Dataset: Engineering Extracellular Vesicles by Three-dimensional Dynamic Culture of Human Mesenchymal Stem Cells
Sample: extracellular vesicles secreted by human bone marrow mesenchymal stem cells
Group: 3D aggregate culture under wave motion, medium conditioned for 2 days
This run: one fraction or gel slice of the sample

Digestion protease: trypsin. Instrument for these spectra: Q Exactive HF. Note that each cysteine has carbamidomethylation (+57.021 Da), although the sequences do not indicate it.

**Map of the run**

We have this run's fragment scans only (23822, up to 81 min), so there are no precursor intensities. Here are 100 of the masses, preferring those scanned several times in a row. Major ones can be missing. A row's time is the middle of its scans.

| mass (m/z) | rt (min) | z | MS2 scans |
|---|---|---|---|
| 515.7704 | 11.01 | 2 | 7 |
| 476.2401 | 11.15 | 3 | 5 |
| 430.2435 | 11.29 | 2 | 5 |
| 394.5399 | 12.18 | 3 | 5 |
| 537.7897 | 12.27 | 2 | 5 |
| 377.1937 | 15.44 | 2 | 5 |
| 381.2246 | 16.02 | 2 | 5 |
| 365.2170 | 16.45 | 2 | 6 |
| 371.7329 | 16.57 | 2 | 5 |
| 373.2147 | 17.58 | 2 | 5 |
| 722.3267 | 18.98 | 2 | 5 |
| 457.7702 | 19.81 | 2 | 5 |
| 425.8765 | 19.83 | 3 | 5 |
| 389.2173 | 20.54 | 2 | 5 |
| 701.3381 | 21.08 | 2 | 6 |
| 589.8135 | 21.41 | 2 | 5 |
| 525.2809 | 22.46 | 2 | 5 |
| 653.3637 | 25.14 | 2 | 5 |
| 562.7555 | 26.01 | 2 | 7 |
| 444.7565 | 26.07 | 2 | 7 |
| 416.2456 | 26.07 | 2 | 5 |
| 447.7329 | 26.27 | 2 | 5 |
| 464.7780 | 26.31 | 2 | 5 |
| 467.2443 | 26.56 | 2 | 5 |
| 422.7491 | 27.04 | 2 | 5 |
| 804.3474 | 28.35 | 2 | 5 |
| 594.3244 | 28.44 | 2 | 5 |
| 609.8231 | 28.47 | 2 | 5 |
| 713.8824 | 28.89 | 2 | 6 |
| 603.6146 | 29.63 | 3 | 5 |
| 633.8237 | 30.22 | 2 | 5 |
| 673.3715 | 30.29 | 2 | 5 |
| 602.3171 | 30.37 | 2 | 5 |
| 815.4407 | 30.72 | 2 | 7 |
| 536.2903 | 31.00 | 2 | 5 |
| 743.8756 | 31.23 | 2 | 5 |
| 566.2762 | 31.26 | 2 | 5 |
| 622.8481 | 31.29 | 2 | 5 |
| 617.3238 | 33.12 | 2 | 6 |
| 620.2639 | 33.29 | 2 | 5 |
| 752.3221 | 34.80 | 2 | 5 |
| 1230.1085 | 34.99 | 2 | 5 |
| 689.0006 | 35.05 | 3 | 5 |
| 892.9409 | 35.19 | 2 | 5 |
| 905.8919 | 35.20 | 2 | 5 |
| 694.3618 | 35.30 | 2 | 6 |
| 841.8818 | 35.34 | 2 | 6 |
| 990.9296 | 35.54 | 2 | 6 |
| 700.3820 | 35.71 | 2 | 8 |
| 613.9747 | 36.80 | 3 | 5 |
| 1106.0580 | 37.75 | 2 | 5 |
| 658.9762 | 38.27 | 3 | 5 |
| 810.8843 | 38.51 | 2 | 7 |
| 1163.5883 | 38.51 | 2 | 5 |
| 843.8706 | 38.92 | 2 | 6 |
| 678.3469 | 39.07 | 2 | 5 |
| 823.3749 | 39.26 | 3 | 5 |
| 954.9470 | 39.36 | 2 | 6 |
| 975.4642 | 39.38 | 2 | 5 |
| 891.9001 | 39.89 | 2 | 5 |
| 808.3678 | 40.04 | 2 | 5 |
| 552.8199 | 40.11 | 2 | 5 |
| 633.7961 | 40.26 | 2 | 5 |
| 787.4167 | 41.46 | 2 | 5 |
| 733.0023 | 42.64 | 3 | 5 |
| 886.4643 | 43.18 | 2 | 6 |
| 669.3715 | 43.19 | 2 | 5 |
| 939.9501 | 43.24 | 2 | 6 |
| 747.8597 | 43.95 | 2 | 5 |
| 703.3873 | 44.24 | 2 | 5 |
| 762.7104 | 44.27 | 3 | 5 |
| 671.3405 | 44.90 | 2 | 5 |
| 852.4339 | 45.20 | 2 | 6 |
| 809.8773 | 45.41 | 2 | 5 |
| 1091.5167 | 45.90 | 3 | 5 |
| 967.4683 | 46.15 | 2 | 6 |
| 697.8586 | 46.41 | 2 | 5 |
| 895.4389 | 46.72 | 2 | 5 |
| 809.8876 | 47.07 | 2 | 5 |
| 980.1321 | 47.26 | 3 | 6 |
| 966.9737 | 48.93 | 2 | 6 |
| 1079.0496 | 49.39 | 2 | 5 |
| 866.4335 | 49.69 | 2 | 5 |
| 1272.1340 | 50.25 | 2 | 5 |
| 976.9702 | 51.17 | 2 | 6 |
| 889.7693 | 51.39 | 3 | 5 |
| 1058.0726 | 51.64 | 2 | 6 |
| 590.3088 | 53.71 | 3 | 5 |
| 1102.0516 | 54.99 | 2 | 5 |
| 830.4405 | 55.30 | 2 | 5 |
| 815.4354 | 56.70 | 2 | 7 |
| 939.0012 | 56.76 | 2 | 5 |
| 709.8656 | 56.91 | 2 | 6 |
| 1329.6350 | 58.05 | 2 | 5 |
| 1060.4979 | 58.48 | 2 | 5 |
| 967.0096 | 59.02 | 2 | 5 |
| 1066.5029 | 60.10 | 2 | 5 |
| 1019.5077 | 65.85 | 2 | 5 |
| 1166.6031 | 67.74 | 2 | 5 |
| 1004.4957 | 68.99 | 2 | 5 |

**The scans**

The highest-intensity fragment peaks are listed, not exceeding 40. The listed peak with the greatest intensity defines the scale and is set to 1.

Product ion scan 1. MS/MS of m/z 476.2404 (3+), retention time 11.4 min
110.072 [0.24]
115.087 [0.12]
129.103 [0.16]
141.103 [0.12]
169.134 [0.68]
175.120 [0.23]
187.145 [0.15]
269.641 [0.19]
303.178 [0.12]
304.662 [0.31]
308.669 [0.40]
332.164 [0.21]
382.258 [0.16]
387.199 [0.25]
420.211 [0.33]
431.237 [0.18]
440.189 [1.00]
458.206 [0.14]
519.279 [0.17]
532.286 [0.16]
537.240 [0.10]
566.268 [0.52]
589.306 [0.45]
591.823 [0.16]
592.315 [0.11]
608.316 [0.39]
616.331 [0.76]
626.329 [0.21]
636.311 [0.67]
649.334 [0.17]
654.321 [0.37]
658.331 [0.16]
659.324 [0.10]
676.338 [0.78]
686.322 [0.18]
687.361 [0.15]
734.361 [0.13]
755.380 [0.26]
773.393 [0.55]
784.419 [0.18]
Peak identities: 175.12 (y1 +R), 303.18 (y2 +Q), 431.24 (y3 +Q), 532.29 (y4 +T), 589.31 (y5 +G), 676.34 (y6 +S), 773.39 (y7 +P), 387.20 (y7²⁺), 591.82 (y11²⁺), 649.33 (y12²⁺ +D), 654.32 (b6), 658.33 (y6-H2O), 755.38 (y7-H2O), 440.19 (b4-H2O), 537.24 (b5-H2O), 636.31 (b6-H2O), 626.33 (a6)
Candidate peptides:
1. EDGRPVPSGTQQR (secure)
Protein: Basement membrane-specific heparan sulfate proteoglycan core protein (HSPG2, P98160)

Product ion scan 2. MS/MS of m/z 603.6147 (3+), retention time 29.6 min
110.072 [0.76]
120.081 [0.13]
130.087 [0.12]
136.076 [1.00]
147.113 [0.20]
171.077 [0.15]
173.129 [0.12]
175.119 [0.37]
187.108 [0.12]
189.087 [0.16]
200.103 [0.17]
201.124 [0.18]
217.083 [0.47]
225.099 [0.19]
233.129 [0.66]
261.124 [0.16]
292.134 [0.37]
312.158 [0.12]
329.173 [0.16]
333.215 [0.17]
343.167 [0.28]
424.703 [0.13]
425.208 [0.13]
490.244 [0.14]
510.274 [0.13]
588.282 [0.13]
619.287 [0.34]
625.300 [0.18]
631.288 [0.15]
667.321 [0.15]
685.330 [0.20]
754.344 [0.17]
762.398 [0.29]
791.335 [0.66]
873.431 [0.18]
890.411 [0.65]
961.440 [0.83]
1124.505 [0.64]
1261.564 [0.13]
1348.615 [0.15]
Peak identities: 175.12 (y1 +R), 490.24 (y3 +WE), 619.29 (y4 +E), 791.34 (y6 +GD), 890.41 (y7 +V), 961.44 (y8 +A), 1124.51 (y9 +Y), 1261.56 (y10 +H), 631.29 (y10²⁺), 261.12 (b2 +PY), 685.33 (b6), 343.17 (b6²⁺), 424.70 (b7²⁺ +Y), 667.32 (b6-H2O), 233.13 (a2), 173.13 (internal-TV-CO), 187.11 (internal-VS), 201.12 (internal-TV), 225.10 (internal-SH), 110.07 (H immonium), 136.08 (Y immonium), 425.21 (b7²⁺ 13C)
Candidate peptides:
1. PYTVSHYAVGDEWER (secure)
Protein: Fibronectin (FN1, P02751)

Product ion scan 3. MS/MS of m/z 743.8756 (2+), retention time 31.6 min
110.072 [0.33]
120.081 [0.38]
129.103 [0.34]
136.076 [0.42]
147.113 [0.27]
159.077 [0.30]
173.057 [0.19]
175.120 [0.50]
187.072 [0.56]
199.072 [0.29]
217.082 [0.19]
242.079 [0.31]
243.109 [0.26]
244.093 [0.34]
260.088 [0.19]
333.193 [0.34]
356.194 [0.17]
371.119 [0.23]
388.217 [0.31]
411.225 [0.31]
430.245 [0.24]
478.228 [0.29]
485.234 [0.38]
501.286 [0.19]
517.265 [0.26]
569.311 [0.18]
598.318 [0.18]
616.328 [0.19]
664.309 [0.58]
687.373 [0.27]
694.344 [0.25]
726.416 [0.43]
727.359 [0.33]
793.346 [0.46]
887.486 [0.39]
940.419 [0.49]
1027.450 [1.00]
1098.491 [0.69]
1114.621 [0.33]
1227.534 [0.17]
Peak identities: 147.11 (y1 +K), 388.22 (y4 +GPS), 517.27 (y5 +E), 616.33 (y6 +V), 687.37 (y7 +A), 887.49 (y9 +SL), 1114.62 (y12 +GGL), 187.07 (b2 +DA), 244.09 (b3 +G), 129.10 (y1-H2O), 598.32 (y6-H2O), 159.08 (a2)
Candidate peptides:
1. DAGEGGLSLAVEGPSK (secure)
Protein: Filamin-C (FLNC, Q14315)

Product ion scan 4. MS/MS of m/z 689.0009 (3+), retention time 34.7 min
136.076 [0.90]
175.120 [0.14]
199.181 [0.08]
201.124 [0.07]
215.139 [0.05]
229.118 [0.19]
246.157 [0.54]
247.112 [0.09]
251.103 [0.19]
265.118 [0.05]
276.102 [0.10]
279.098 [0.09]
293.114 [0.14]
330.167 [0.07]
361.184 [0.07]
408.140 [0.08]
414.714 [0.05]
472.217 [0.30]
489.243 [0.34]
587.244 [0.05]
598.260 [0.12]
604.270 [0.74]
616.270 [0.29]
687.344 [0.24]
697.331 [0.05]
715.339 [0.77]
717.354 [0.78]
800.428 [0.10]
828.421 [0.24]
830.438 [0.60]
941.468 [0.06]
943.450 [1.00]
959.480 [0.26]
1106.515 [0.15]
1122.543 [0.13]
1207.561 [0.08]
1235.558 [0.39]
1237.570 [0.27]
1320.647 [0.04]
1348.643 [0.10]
Peak identities: 175.12 (y1 +R), 246.16 (y2 +A), 361.18 (y3 +D), 489.24 (y4 +Q), 604.27 (y5 +D), 717.35 (y6 +I), 830.44 (y7 +L), 959.48 (y8 +E), 1122.54 (y9 +Y), 1237.57 (y10 +D), 472.22 (b4), 616.27 (b6 +GS), 715.34 (b7 +V), 828.42 (b8 +I), 414.71 (b8²⁺), 943.45 (b9 +D), 1106.52 (b10 +Y), 1235.56 (b11 +E), 1348.64 (b12 +L), 587.24 (y5-NH3), 941.47 (y8-H2O), 598.26 (b6-H2O), 697.33 (b7-H2O), 687.34 (a7), 800.43 (a8), 1207.56 (a11), 1320.65 (a12), 201.12 (internal-ID-CO), 229.12 (internal-ID), 251.10 (internal-DY-CO), 265.12 (internal-YE-CO), 279.10 (internal-DY), 293.11 (internal-YE), 408.14 (internal-DYE), 136.08 (Y immonium)
Candidate peptides:
1. RAEDGSVIDYELIDQDAR (secure)
Protein: Annexin A2 (ANXA2, P07355)

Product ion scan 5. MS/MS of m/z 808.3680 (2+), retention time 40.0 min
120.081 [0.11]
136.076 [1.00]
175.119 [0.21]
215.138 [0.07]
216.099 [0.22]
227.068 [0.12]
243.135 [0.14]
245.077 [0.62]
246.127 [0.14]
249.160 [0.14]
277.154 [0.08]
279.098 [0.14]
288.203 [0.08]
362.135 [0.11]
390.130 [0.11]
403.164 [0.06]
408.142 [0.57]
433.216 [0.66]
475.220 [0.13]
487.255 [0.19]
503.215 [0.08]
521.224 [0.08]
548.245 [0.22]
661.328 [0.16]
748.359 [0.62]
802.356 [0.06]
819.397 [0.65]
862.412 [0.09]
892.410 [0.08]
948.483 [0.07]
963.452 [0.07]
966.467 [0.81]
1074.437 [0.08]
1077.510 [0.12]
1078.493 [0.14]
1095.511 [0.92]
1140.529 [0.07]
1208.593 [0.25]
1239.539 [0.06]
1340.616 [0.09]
Peak identities: 175.12 (y1 +R), 433.22 (y4 +GSN), 548.25 (y5 +D), 661.33 (y6 +L), 748.36 (y7 +S), 819.40 (y8 +A), 966.47 (y9 +F), 1095.51 (y10 +E), 1208.59 (y11 +I), 245.08 (b2 +ED), 408.14 (b3 +Y), 521.22 (b4 +I), 475.22 (y9-NH3²⁺), 227.07 (b2-H2O), 390.13 (b3-H2O), 503.22 (b4-H2O), 215.14 (internal-IE-CO), 243.14 (internal-IE), 249.16 (internal-YI-CO), 277.15 (internal-YI), 279.10 (internal-DY), 120.08 (F immonium), 136.08 (Y immonium)
Candidate peptides:
1. EDYIEFASLDGSNR (secure)
Protein: Prolow-density lipoprotein receptor-related protein 1 (LRP1, Q07954)

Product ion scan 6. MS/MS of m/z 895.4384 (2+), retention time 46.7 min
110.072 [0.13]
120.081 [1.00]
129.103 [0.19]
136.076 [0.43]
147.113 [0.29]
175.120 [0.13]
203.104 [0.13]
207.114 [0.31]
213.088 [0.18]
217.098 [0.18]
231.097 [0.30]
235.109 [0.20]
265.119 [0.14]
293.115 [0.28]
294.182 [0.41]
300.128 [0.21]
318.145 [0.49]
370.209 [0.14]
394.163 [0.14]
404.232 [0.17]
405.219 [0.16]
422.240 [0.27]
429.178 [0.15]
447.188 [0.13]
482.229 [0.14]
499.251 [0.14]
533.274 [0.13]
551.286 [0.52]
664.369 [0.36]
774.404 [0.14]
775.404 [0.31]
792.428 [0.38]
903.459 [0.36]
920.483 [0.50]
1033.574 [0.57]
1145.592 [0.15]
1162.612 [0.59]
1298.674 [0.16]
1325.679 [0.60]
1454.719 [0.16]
Peak identities: 147.11 (y1 +K), 294.18 (y2 +F), 422.24 (y3 +Q), 551.29 (y4 +E), 664.37 (y5 +L), 792.43 (y6 +Q), 920.48 (y7 +Q), 1033.57 (y8 +L), 1162.61 (y9 +E), 1325.68 (y10 +Y), 1454.72 (y11 +E), 235.11 (b2 +FS), 129.10 (y1-H2O), 404.23 (y3-H2O), 405.22 (y3-NH3), 533.27 (y4-H2O), 775.40 (y6-NH3), 903.46 (y7-NH3), 1145.59 (y9-NH3), 217.10 (b2-H2O), 318.15 (b3-H2O), 447.19 (b4-H2O), 207.11 (a2), 203.10 (internal-TE-CO), 213.09 (internal-TE-H2O), 231.10 (internal-TE), 265.12 (internal-EY-CO), 293.12 (internal-EY), 370.21 (internal-LQQ), 394.16 (internal-TEY), 499.25 (internal-ELQQ), 120.08 (F immonium), 136.08 (Y immonium)
Candidate peptides:
1. FSTEYELQQLEQFK (secure)
Protein: Aminopeptidase N (ANPEP, P15144)

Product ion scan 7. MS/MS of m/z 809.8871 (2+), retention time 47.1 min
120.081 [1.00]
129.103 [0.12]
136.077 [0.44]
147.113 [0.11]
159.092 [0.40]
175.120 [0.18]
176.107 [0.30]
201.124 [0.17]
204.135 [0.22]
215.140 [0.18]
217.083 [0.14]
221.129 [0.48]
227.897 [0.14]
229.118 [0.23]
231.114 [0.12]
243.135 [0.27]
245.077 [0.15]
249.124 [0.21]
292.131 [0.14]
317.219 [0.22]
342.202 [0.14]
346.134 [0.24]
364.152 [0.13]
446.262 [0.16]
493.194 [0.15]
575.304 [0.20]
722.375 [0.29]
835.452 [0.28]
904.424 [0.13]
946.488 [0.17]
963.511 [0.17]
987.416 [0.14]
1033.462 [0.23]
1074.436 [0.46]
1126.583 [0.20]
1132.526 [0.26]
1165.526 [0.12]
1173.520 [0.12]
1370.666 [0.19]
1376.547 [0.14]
Peak identities: 147.11 (y1 +K), 204.14 (y2 +G), 317.22 (y3 +L), 446.26 (y4 +E), 575.30 (y5 +E), 722.38 (y6 +F), 835.45 (y7 +L), 963.51 (y8 +Q), 1126.58 (y9 +Y), 1370.67 (y11 +DE), 249.12 (b2 +FT), 364.15 (b3 +D), 493.19 (b4 +E), 1173.52 (b9), 129.10 (y1-H2O), 946.49 (y8-NH3), 231.11 (b2-H2O), 221.13 (a2), 215.14 (internal-EL-CO), 217.08 (internal-TD), 243.14 (internal-EL), 245.08 (internal-DE), 292.13 (internal-YQ), 120.08 (F immonium), 136.08 (Y immonium)
Candidate peptides:
1. FTDEYQLFEELGK (secure)
Protein: Calcium/calmodulin-dependent protein kinase type II subunit delta (CAMK2D, Q13557)

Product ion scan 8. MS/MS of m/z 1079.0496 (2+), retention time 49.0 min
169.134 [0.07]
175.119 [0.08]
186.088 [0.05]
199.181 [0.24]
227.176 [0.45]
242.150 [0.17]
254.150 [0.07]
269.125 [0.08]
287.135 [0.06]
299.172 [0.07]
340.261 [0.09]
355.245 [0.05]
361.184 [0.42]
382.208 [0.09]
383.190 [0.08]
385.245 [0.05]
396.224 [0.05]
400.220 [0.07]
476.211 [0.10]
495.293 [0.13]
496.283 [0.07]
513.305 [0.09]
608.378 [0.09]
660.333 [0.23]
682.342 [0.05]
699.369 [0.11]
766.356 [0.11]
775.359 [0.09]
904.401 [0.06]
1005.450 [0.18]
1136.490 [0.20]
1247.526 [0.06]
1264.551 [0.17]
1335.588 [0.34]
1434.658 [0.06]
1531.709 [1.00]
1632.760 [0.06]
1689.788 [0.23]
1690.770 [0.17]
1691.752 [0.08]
Peak identities: 175.12 (y1 +R), 361.18 (y3 +GE), 476.21 (y4 +D), 660.33 (y6 +AI), 775.36 (y7 +D), 904.40 (y8 +E), 1005.45 (y9 +T), 1136.49 (y10 +M), 1264.55 (y11 +Q), 1335.59 (y12 +A), 1434.66 (y13 +V), 1531.71 (y14 +P), 766.36 (y14²⁺), 1632.76 (y15 +T), 1689.79 (y16 +G), 227.18 (b2 +IL), 340.26 (b3 +L), 287.14 (y2-NH3), 1247.53 (y11-NH3), 608.38 (b6-H2O), 199.18 (a2), 186.09 (internal-QG), 242.15 (internal-LQ), 299.17 (internal-LQG), 396.22 (internal-PVAQ), 400.22 (internal-LQGT)
Candidate peptides:
1. ILLQGTPVAQMTEDAIDGER (secure)
Protein: Complement C3 (C3, Q2UVX4, Bos taurus), a common contaminant

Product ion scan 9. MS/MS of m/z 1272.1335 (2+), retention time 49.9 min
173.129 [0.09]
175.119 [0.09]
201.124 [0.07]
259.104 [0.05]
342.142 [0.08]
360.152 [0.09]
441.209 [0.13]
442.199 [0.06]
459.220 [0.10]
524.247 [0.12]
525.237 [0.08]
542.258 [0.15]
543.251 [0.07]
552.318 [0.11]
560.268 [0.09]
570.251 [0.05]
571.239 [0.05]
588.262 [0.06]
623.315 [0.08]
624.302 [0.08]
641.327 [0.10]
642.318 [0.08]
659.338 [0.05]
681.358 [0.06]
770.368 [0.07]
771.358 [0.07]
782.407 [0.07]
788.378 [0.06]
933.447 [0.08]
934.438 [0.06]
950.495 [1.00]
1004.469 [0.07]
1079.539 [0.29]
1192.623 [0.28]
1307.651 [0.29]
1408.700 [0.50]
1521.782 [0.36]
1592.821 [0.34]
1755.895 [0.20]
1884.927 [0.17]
Peak identities: 175.12 (y1 +R), 552.32 (y4 +YTL), 681.36 (y5 +E), 782.41 (y6 +T), 950.50 (y8 +PA), 1079.54 (y9 +E), 1192.62 (y10 +L), 1307.65 (y11 +D), 1408.70 (y12 +T), 1521.78 (y13 +L), 1592.82 (y14 +A), 1755.90 (y15 +Y), 1884.93 (y16 +E), 201.12 (b2 +TV), 459.22 (b5 +SGN), 560.27 (b6 +T), 659.34 (b7 +V), 788.38 (b8 +E), 441.21 (b5-H2O), 542.26 (b6-H2O), 641.33 (b7-H2O), 770.37 (b8-H2O), 771.36 (b8-NH3), 1004.47 (b10-H2O), 173.13 (a2), 259.10 (internal-SGN), 360.15 (internal-SGNT)
Candidate peptides:
1. TVSGNTVEYALTDLEPATEYTLR (secure)
Protein: Tenascin (TNC, P24821)

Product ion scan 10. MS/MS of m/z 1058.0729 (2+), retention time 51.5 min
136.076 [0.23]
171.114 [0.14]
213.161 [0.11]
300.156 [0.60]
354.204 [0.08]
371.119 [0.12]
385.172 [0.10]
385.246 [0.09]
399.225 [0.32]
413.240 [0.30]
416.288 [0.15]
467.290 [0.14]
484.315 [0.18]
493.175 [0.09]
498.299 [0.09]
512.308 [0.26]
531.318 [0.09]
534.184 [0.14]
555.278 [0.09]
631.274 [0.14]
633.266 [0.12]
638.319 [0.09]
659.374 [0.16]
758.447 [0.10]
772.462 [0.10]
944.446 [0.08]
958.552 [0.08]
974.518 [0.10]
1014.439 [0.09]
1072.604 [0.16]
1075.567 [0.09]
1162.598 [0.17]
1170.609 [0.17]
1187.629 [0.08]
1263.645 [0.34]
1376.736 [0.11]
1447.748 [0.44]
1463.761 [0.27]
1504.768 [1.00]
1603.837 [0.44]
Peak identities: 659.37 (y5), 758.45 (y6 +V), 958.55 (y8 +TV), 1072.60 (y9 +N), 1187.63 (y10 +D), 1447.75 (y12 +PY), 1504.77 (y13 +G), 1603.84 (y14 +V), 171.11 (b2 +LG), 300.16 (b3 +E), 413.24 (b4 +L), 512.31 (b5 +V), 1170.61 (y10-NH3), 385.25 (a4), 484.32 (a5), 213.16 (internal-LV), 399.23 (internal-GELV), 136.08 (Y immonium)
Candidate peptides:
1. LGELVVGPYDNTVVLEELR (secure)
Protein: Collagen alpha-1(XII) chain (COL12A1, Q99715)

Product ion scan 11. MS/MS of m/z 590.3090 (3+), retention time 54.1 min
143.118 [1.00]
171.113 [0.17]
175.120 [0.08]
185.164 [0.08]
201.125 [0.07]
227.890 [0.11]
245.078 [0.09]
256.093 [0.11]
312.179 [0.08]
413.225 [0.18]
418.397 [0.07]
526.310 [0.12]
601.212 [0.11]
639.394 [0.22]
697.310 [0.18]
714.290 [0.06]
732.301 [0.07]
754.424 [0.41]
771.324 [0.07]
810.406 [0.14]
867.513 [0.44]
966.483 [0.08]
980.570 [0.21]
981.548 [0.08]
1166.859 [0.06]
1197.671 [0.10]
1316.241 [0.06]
Peak identities: 175.12 (y1 +R), 312.18 (y2 +H), 413.23 (y3 +T), 526.31 (y4 +I), 639.39 (y5 +I), 754.42 (y6 +D), 867.51 (y7 +I), 171.11 (b2 +GL), 771.32 (b8-H2O), 143.12 (a2), 245.08 (internal-DE)
Candidate peptides:
1. GLGTDEDTIIDIITHR (secure)
Protein: Annexin A6 (ANXA6, P08133)

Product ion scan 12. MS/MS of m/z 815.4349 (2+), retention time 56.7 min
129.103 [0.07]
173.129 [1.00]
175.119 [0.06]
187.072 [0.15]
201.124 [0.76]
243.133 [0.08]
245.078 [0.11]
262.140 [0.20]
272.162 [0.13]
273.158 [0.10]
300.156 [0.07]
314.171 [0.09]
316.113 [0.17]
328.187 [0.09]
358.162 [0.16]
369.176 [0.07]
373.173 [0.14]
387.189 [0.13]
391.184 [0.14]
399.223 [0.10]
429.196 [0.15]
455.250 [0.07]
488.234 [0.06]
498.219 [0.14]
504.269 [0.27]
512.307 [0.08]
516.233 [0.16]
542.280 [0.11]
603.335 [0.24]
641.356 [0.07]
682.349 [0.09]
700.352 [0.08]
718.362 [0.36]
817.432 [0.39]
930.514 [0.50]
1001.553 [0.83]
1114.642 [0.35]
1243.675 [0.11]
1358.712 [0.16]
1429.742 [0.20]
Peak identities: 262.14 (y2 +DK), 391.18 (y3 +E), 504.27 (y4 +L), 603.34 (y5 +V), 718.36 (y6 +D), 817.43 (y7 +V), 930.51 (y8 +L), 1001.55 (y9 +A), 1114.64 (y10 +L), 1243.68 (y11 +E), 1358.71 (y12 +D), 1429.74 (y13 +A), 201.12 (b2 +SL), 272.16 (b3 +A), 387.19 (b4 +D), 516.23 (b5 +E), 700.35 (b7 +LA), 129.10 (y1-H2O), 373.17 (y3-H2O), 369.18 (b4-H2O), 498.22 (b5-H2O), 682.35 (b7-H2O), 173.13 (a2), 488.23 (a5), 187.07 (internal-AD), 243.13 (internal-EL), 245.08 (internal-DE), 300.16 (internal-LAD), 314.17 (internal-ELA), 316.11 (internal-ADE), 328.19 (internal-LVD), 358.16 (internal-DEL), 399.22 (internal-ALVD), 429.20 (internal-LADE)
Candidate peptides:
1. SLADELALVDVLEDK (secure)
Protein: L-lactate dehydrogenase B chain (LDHB, P07195)

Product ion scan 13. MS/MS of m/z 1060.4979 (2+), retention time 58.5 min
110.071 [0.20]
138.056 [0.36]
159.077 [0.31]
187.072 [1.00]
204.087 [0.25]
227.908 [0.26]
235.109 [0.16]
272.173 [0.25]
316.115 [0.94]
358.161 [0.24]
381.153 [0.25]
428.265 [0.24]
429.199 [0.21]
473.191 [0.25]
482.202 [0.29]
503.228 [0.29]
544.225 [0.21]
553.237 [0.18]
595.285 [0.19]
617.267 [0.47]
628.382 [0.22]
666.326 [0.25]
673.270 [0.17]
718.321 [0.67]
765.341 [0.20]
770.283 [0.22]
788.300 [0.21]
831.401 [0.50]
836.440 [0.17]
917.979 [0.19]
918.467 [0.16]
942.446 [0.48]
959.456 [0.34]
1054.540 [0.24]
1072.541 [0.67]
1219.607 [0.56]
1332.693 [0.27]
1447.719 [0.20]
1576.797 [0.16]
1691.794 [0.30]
Peak identities: 503.23 (y4), 617.27 (y6 +GG), 718.32 (y7 +T), 831.40 (y8 +L), 959.46 (y9 +Q), 1072.54 (y10 +L), 1219.61 (y11 +F), 1332.69 (y12 +L), 1447.72 (y13 +D), 1691.79 (y15 +DE), 187.07 (b2 +GE), 316.12 (b3 +E), 429.20 (b4 +L), 544.23 (b5 +D), 673.27 (b6 +E), 788.30 (b7 +D), 942.45 (b17²⁺), 1054.54 (y10-H2O), 770.28 (b7-H2O), 159.08 (a2), 358.16 (internal-ELD), 381.15 (internal-GGHE), 473.19 (internal-LDED), 110.07 (H immonium)
Candidate peptides:
1. GEELDEDLFLQLTGGHEAF (secure)
Protein: Fermitin family homolog 3 (FERMT3, Q86UX7)

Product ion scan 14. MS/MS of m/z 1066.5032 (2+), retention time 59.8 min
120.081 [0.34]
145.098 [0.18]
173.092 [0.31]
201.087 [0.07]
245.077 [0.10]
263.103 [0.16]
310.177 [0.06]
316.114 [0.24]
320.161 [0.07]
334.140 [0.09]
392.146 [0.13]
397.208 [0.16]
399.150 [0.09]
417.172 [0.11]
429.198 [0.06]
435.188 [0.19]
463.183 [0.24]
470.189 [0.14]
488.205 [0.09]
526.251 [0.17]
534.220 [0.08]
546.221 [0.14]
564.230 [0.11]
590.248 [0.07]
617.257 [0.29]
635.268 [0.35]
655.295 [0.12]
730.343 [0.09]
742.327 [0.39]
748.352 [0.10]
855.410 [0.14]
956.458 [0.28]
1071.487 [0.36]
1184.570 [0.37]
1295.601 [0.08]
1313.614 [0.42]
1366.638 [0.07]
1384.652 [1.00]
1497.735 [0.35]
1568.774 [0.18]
Peak identities: 310.18 (y2 +YK), 397.21 (y3 +S), 526.25 (y4 +E), 655.30 (y5 +E), 742.33 (y6 +S), 855.41 (y7 +L), 956.46 (y8 +T), 1071.49 (y9 +D), 1184.57 (y10 +L), 1313.61 (y11 +E), 1384.65 (y12 +A), 1497.74 (y13 +I), 1568.77 (y14 +A), 173.09 (b2 +TA), 320.16 (b3 +F), 435.19 (b4 +D), 564.23 (b5 +E), 635.27 (b6 +A), 748.35 (b7 +I), 1295.60 (y11-H2O), 1366.64 (y12-H2O), 546.22 (b5-H2O), 617.26 (b6-H2O), 730.34 (b7-H2O), 145.10 (a2), 201.09 (internal-EA), 245.08 (internal-DE), 263.10 (internal-FD), 316.11 (internal-DEA), 334.14 (internal-AFD), 392.15 (internal-FDE), 429.20 (internal-DEAI), 463.18 (internal-AFDE), 120.08 (F immonium)
Candidate peptides:
1. TAFDEAIAELDTLSEESYK (secure)
Protein: 14-3-3 protein zeta/delta (YWHAZ, P63104)

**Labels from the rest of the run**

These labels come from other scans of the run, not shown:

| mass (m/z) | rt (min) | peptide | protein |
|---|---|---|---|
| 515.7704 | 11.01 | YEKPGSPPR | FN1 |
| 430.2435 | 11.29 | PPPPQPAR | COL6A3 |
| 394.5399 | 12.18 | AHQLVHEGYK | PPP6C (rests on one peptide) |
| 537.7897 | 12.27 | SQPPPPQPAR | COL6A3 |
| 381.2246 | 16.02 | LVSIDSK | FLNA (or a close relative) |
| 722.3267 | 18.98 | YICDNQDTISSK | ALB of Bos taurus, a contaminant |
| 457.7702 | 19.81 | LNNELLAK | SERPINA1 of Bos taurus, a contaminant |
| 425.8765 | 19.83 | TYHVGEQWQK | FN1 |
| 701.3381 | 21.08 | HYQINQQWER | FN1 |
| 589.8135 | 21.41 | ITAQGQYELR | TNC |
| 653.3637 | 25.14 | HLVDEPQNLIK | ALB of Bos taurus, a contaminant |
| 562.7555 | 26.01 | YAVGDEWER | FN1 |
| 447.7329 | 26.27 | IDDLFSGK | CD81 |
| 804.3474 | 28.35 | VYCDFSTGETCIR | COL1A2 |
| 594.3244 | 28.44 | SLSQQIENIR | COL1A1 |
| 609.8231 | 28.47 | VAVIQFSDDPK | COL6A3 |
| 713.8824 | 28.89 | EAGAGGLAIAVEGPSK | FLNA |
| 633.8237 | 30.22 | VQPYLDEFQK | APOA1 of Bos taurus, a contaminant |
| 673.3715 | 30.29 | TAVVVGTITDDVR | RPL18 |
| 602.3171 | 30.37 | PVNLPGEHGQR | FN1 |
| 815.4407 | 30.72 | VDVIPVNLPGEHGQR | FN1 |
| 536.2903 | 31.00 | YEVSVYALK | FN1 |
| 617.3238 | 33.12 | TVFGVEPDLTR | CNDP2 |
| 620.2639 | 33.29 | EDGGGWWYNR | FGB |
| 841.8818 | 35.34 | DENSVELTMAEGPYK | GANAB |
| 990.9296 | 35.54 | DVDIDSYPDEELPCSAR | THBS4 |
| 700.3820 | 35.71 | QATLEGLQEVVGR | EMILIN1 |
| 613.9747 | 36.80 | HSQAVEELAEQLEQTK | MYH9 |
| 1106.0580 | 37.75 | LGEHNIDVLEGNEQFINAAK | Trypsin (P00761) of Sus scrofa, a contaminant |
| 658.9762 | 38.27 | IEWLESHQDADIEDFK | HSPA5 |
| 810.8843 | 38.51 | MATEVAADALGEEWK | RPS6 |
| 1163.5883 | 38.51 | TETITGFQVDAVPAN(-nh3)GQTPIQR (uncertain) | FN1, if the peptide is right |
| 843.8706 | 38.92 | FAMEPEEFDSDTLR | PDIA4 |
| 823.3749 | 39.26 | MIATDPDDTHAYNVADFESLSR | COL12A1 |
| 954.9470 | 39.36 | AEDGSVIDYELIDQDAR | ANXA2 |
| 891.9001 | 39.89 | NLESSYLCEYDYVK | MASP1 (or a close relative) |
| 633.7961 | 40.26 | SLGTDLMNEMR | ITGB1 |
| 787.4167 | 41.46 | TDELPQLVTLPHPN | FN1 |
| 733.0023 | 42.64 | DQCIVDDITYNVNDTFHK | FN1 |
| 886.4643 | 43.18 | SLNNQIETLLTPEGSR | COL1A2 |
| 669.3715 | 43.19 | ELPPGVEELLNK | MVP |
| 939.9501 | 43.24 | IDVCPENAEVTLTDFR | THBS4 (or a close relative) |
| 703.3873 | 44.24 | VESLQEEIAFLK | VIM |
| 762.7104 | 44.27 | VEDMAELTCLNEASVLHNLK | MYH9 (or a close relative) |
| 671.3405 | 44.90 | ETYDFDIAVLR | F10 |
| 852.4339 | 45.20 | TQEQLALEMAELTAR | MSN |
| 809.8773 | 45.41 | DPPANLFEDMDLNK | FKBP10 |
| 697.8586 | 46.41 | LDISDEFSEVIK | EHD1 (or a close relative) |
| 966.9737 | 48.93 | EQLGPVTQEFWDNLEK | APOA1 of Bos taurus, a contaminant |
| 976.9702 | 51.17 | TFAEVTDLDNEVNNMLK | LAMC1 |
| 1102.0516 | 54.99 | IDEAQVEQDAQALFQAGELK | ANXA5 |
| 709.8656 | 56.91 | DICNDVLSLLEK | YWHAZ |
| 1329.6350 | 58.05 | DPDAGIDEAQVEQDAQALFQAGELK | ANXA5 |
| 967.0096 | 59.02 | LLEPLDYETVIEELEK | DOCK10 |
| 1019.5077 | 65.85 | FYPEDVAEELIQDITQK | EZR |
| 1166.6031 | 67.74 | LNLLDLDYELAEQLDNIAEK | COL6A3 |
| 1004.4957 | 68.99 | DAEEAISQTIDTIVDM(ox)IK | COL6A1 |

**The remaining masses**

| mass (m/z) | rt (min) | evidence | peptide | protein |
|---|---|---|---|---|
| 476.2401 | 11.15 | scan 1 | EDGRPVPSGTQQR | HSPG2 |
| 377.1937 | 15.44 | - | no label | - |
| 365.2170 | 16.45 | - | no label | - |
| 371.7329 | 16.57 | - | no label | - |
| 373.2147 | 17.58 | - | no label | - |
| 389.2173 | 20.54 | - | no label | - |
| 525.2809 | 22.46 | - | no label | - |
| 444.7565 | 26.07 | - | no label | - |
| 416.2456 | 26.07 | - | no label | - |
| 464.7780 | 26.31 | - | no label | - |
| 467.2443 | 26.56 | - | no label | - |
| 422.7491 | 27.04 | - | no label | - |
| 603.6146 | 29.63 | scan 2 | PYTVSHYAVGDEWER | FN1 |
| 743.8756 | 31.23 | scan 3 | DAGEGGLSLAVEGPSK | FLNC |
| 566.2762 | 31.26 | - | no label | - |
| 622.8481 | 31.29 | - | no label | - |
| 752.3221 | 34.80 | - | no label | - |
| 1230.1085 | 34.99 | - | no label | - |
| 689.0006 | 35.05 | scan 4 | RAEDGSVIDYELIDQDAR | ANXA2 |
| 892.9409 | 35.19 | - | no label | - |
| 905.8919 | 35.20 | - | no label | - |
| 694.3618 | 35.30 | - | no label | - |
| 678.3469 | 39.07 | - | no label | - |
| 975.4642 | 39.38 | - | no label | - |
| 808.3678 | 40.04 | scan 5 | EDYIEFASLDGSNR | LRP1 |
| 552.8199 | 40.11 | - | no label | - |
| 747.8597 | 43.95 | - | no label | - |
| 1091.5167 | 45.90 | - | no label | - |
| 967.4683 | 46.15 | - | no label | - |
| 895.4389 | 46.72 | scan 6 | FSTEYELQQLEQFK | ANPEP |
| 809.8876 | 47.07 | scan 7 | FTDEYQLFEELGK | CAMK2D |
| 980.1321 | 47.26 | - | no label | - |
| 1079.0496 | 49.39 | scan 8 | ILLQGTPVAQMTEDAIDGER | C3 of Bos taurus, a contaminant |
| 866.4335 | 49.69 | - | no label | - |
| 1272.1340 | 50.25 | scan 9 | TVSGNTVEYALTDLEPATEYTLR | TNC |
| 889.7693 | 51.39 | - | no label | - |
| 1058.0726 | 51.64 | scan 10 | LGELVVGPYDNTVVLEELR | COL12A1 |
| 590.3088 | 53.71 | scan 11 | GLGTDEDTIIDIITHR | ANXA6 |
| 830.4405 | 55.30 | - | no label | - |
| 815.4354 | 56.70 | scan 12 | SLADELALVDVLEDK | LDHB |
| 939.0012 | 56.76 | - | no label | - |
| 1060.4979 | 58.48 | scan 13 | GEELDEDLFLQLTGGHEAF | FERMT3 |
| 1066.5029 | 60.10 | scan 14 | TAFDEAIAELDTLSEESYK | YWHAZ |

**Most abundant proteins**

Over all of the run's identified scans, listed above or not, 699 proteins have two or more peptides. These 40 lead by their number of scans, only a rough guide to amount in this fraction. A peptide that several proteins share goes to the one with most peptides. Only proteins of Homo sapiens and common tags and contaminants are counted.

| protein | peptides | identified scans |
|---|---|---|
| Fibronectin (FN1, P02751) | 186 | 2557 |
| Collagen alpha-3(VI) chain (COL6A3, P12111) | 78 | 591 |
| Collagen alpha-2(I) chain (COL1A2, P08123) | 30 | 299 |
| Alpha-1-antiproteinase (SERPINA1, P34955, Bos taurus), a common contaminant | 20 | 271 |
| Alpha-2-macroglobulin (A2M, Q7SIH1, Bos taurus), a common contaminant | 70 | 264 |
| Collagen alpha-1(XII) chain (COL12A1, Q99715) | 55 | 255 |
| Collagen alpha-1(I) chain (COL1A1, P02452) | 25 | 213 |
| Myosin-9 (MYH9, P35579) | 49 | 173 |
| Tenascin (TNC, P24821) | 48 | 158 |
| Filamin-A (FLNA, P21333) | 58 | 141 |
| Pyruvate kinase PKM (PKM, P14618) | 15 | 139 |
| Fibulin-1 (FBLN1, P23142) | 12 | 138 |
| Thrombospondin-1 (THBS1, P07996) | 41 | 134 |
| Apolipoprotein B-100 (APOB, P04114) | 17 | 132 |
| Transforming growth factor-beta-induced protein ig-h3 (TGFBI, Q15582) | 13 | 115 |
| Coagulation factor V (F5, P12259) | 10 | 107 |
| Thrombospondin-4 (THBS4, P35443) | 9 | 98 |
| Actin, cytoplasmic 2 (ACTG1, P63261) | 17 | 93 |
| Reticulon-4 (RTN4, Q9NQC3) | 3 | 92 |
| Complement C3 (C3, Q2UVX4, Bos taurus), a common contaminant | 26 | 89 |
| Histone H4 (H4C1, P62805) | 4 | 89 |
| Annexin A6 (ANXA6, P08133) | 16 | 85 |
| Basement membrane-specific heparan sulfate proteoglycan core protein (HSPG2, P98160) | 41 | 83 |
| Annexin A2 (ANXA2, P07355) | 15 | 83 |
| Albumin (ALB, P02769, Bos taurus), a common contaminant | 31 | 76 |
| Collagen alpha-1(VI) chain (COL6A1, P12109) | 18 | 76 |
| Cytoplasmic dynein 1 heavy chain 1 (DYNC1H1, Q14204) | 42 | 71 |
| Prolow-density lipoprotein receptor-related protein 1 (LRP1, Q07954) | 41 | 63 |
| Heat shock protein HSP 90-beta (HSP90AB1, P08238) | 14 | 61 |
| Isoform 2 of Mannan-binding lectin serine protease 1 (MASP1, P48740-2) | 4 | 58 |
| Neuroblast differentiation-associated protein AHNAK (AHNAK, Q09666) | 47 | 55 |
| Laminin subunit beta-1 (LAMB1, P07942) | 26 | 55 |
| Laminin subunit gamma-1 (LAMC1, P11047) | 25 | 53 |
| Endoplasmic reticulum chaperone BiP (HSPA5, P11021) | 16 | 49 |
| Collagen alpha-2(VI) chain (COL6A2, P12110) | 12 | 49 |
| Talin-1 (TLN1, Q9Y490) | 29 | 48 |
| Tubulin alpha-1B chain (TUBA1B, P68363) (or a close relative) | 9 | 48 |
| Apolipoprotein A-I (APOA1, P15497, Bos taurus), a common contaminant | 15 | 46 |
| Alpha-actinin-1 (ACTN1, P12814) | 21 | 45 |
| Vitamin D-binding protein (GC, Q3MHN5, Bos taurus), a common contaminant | 5 | 45 |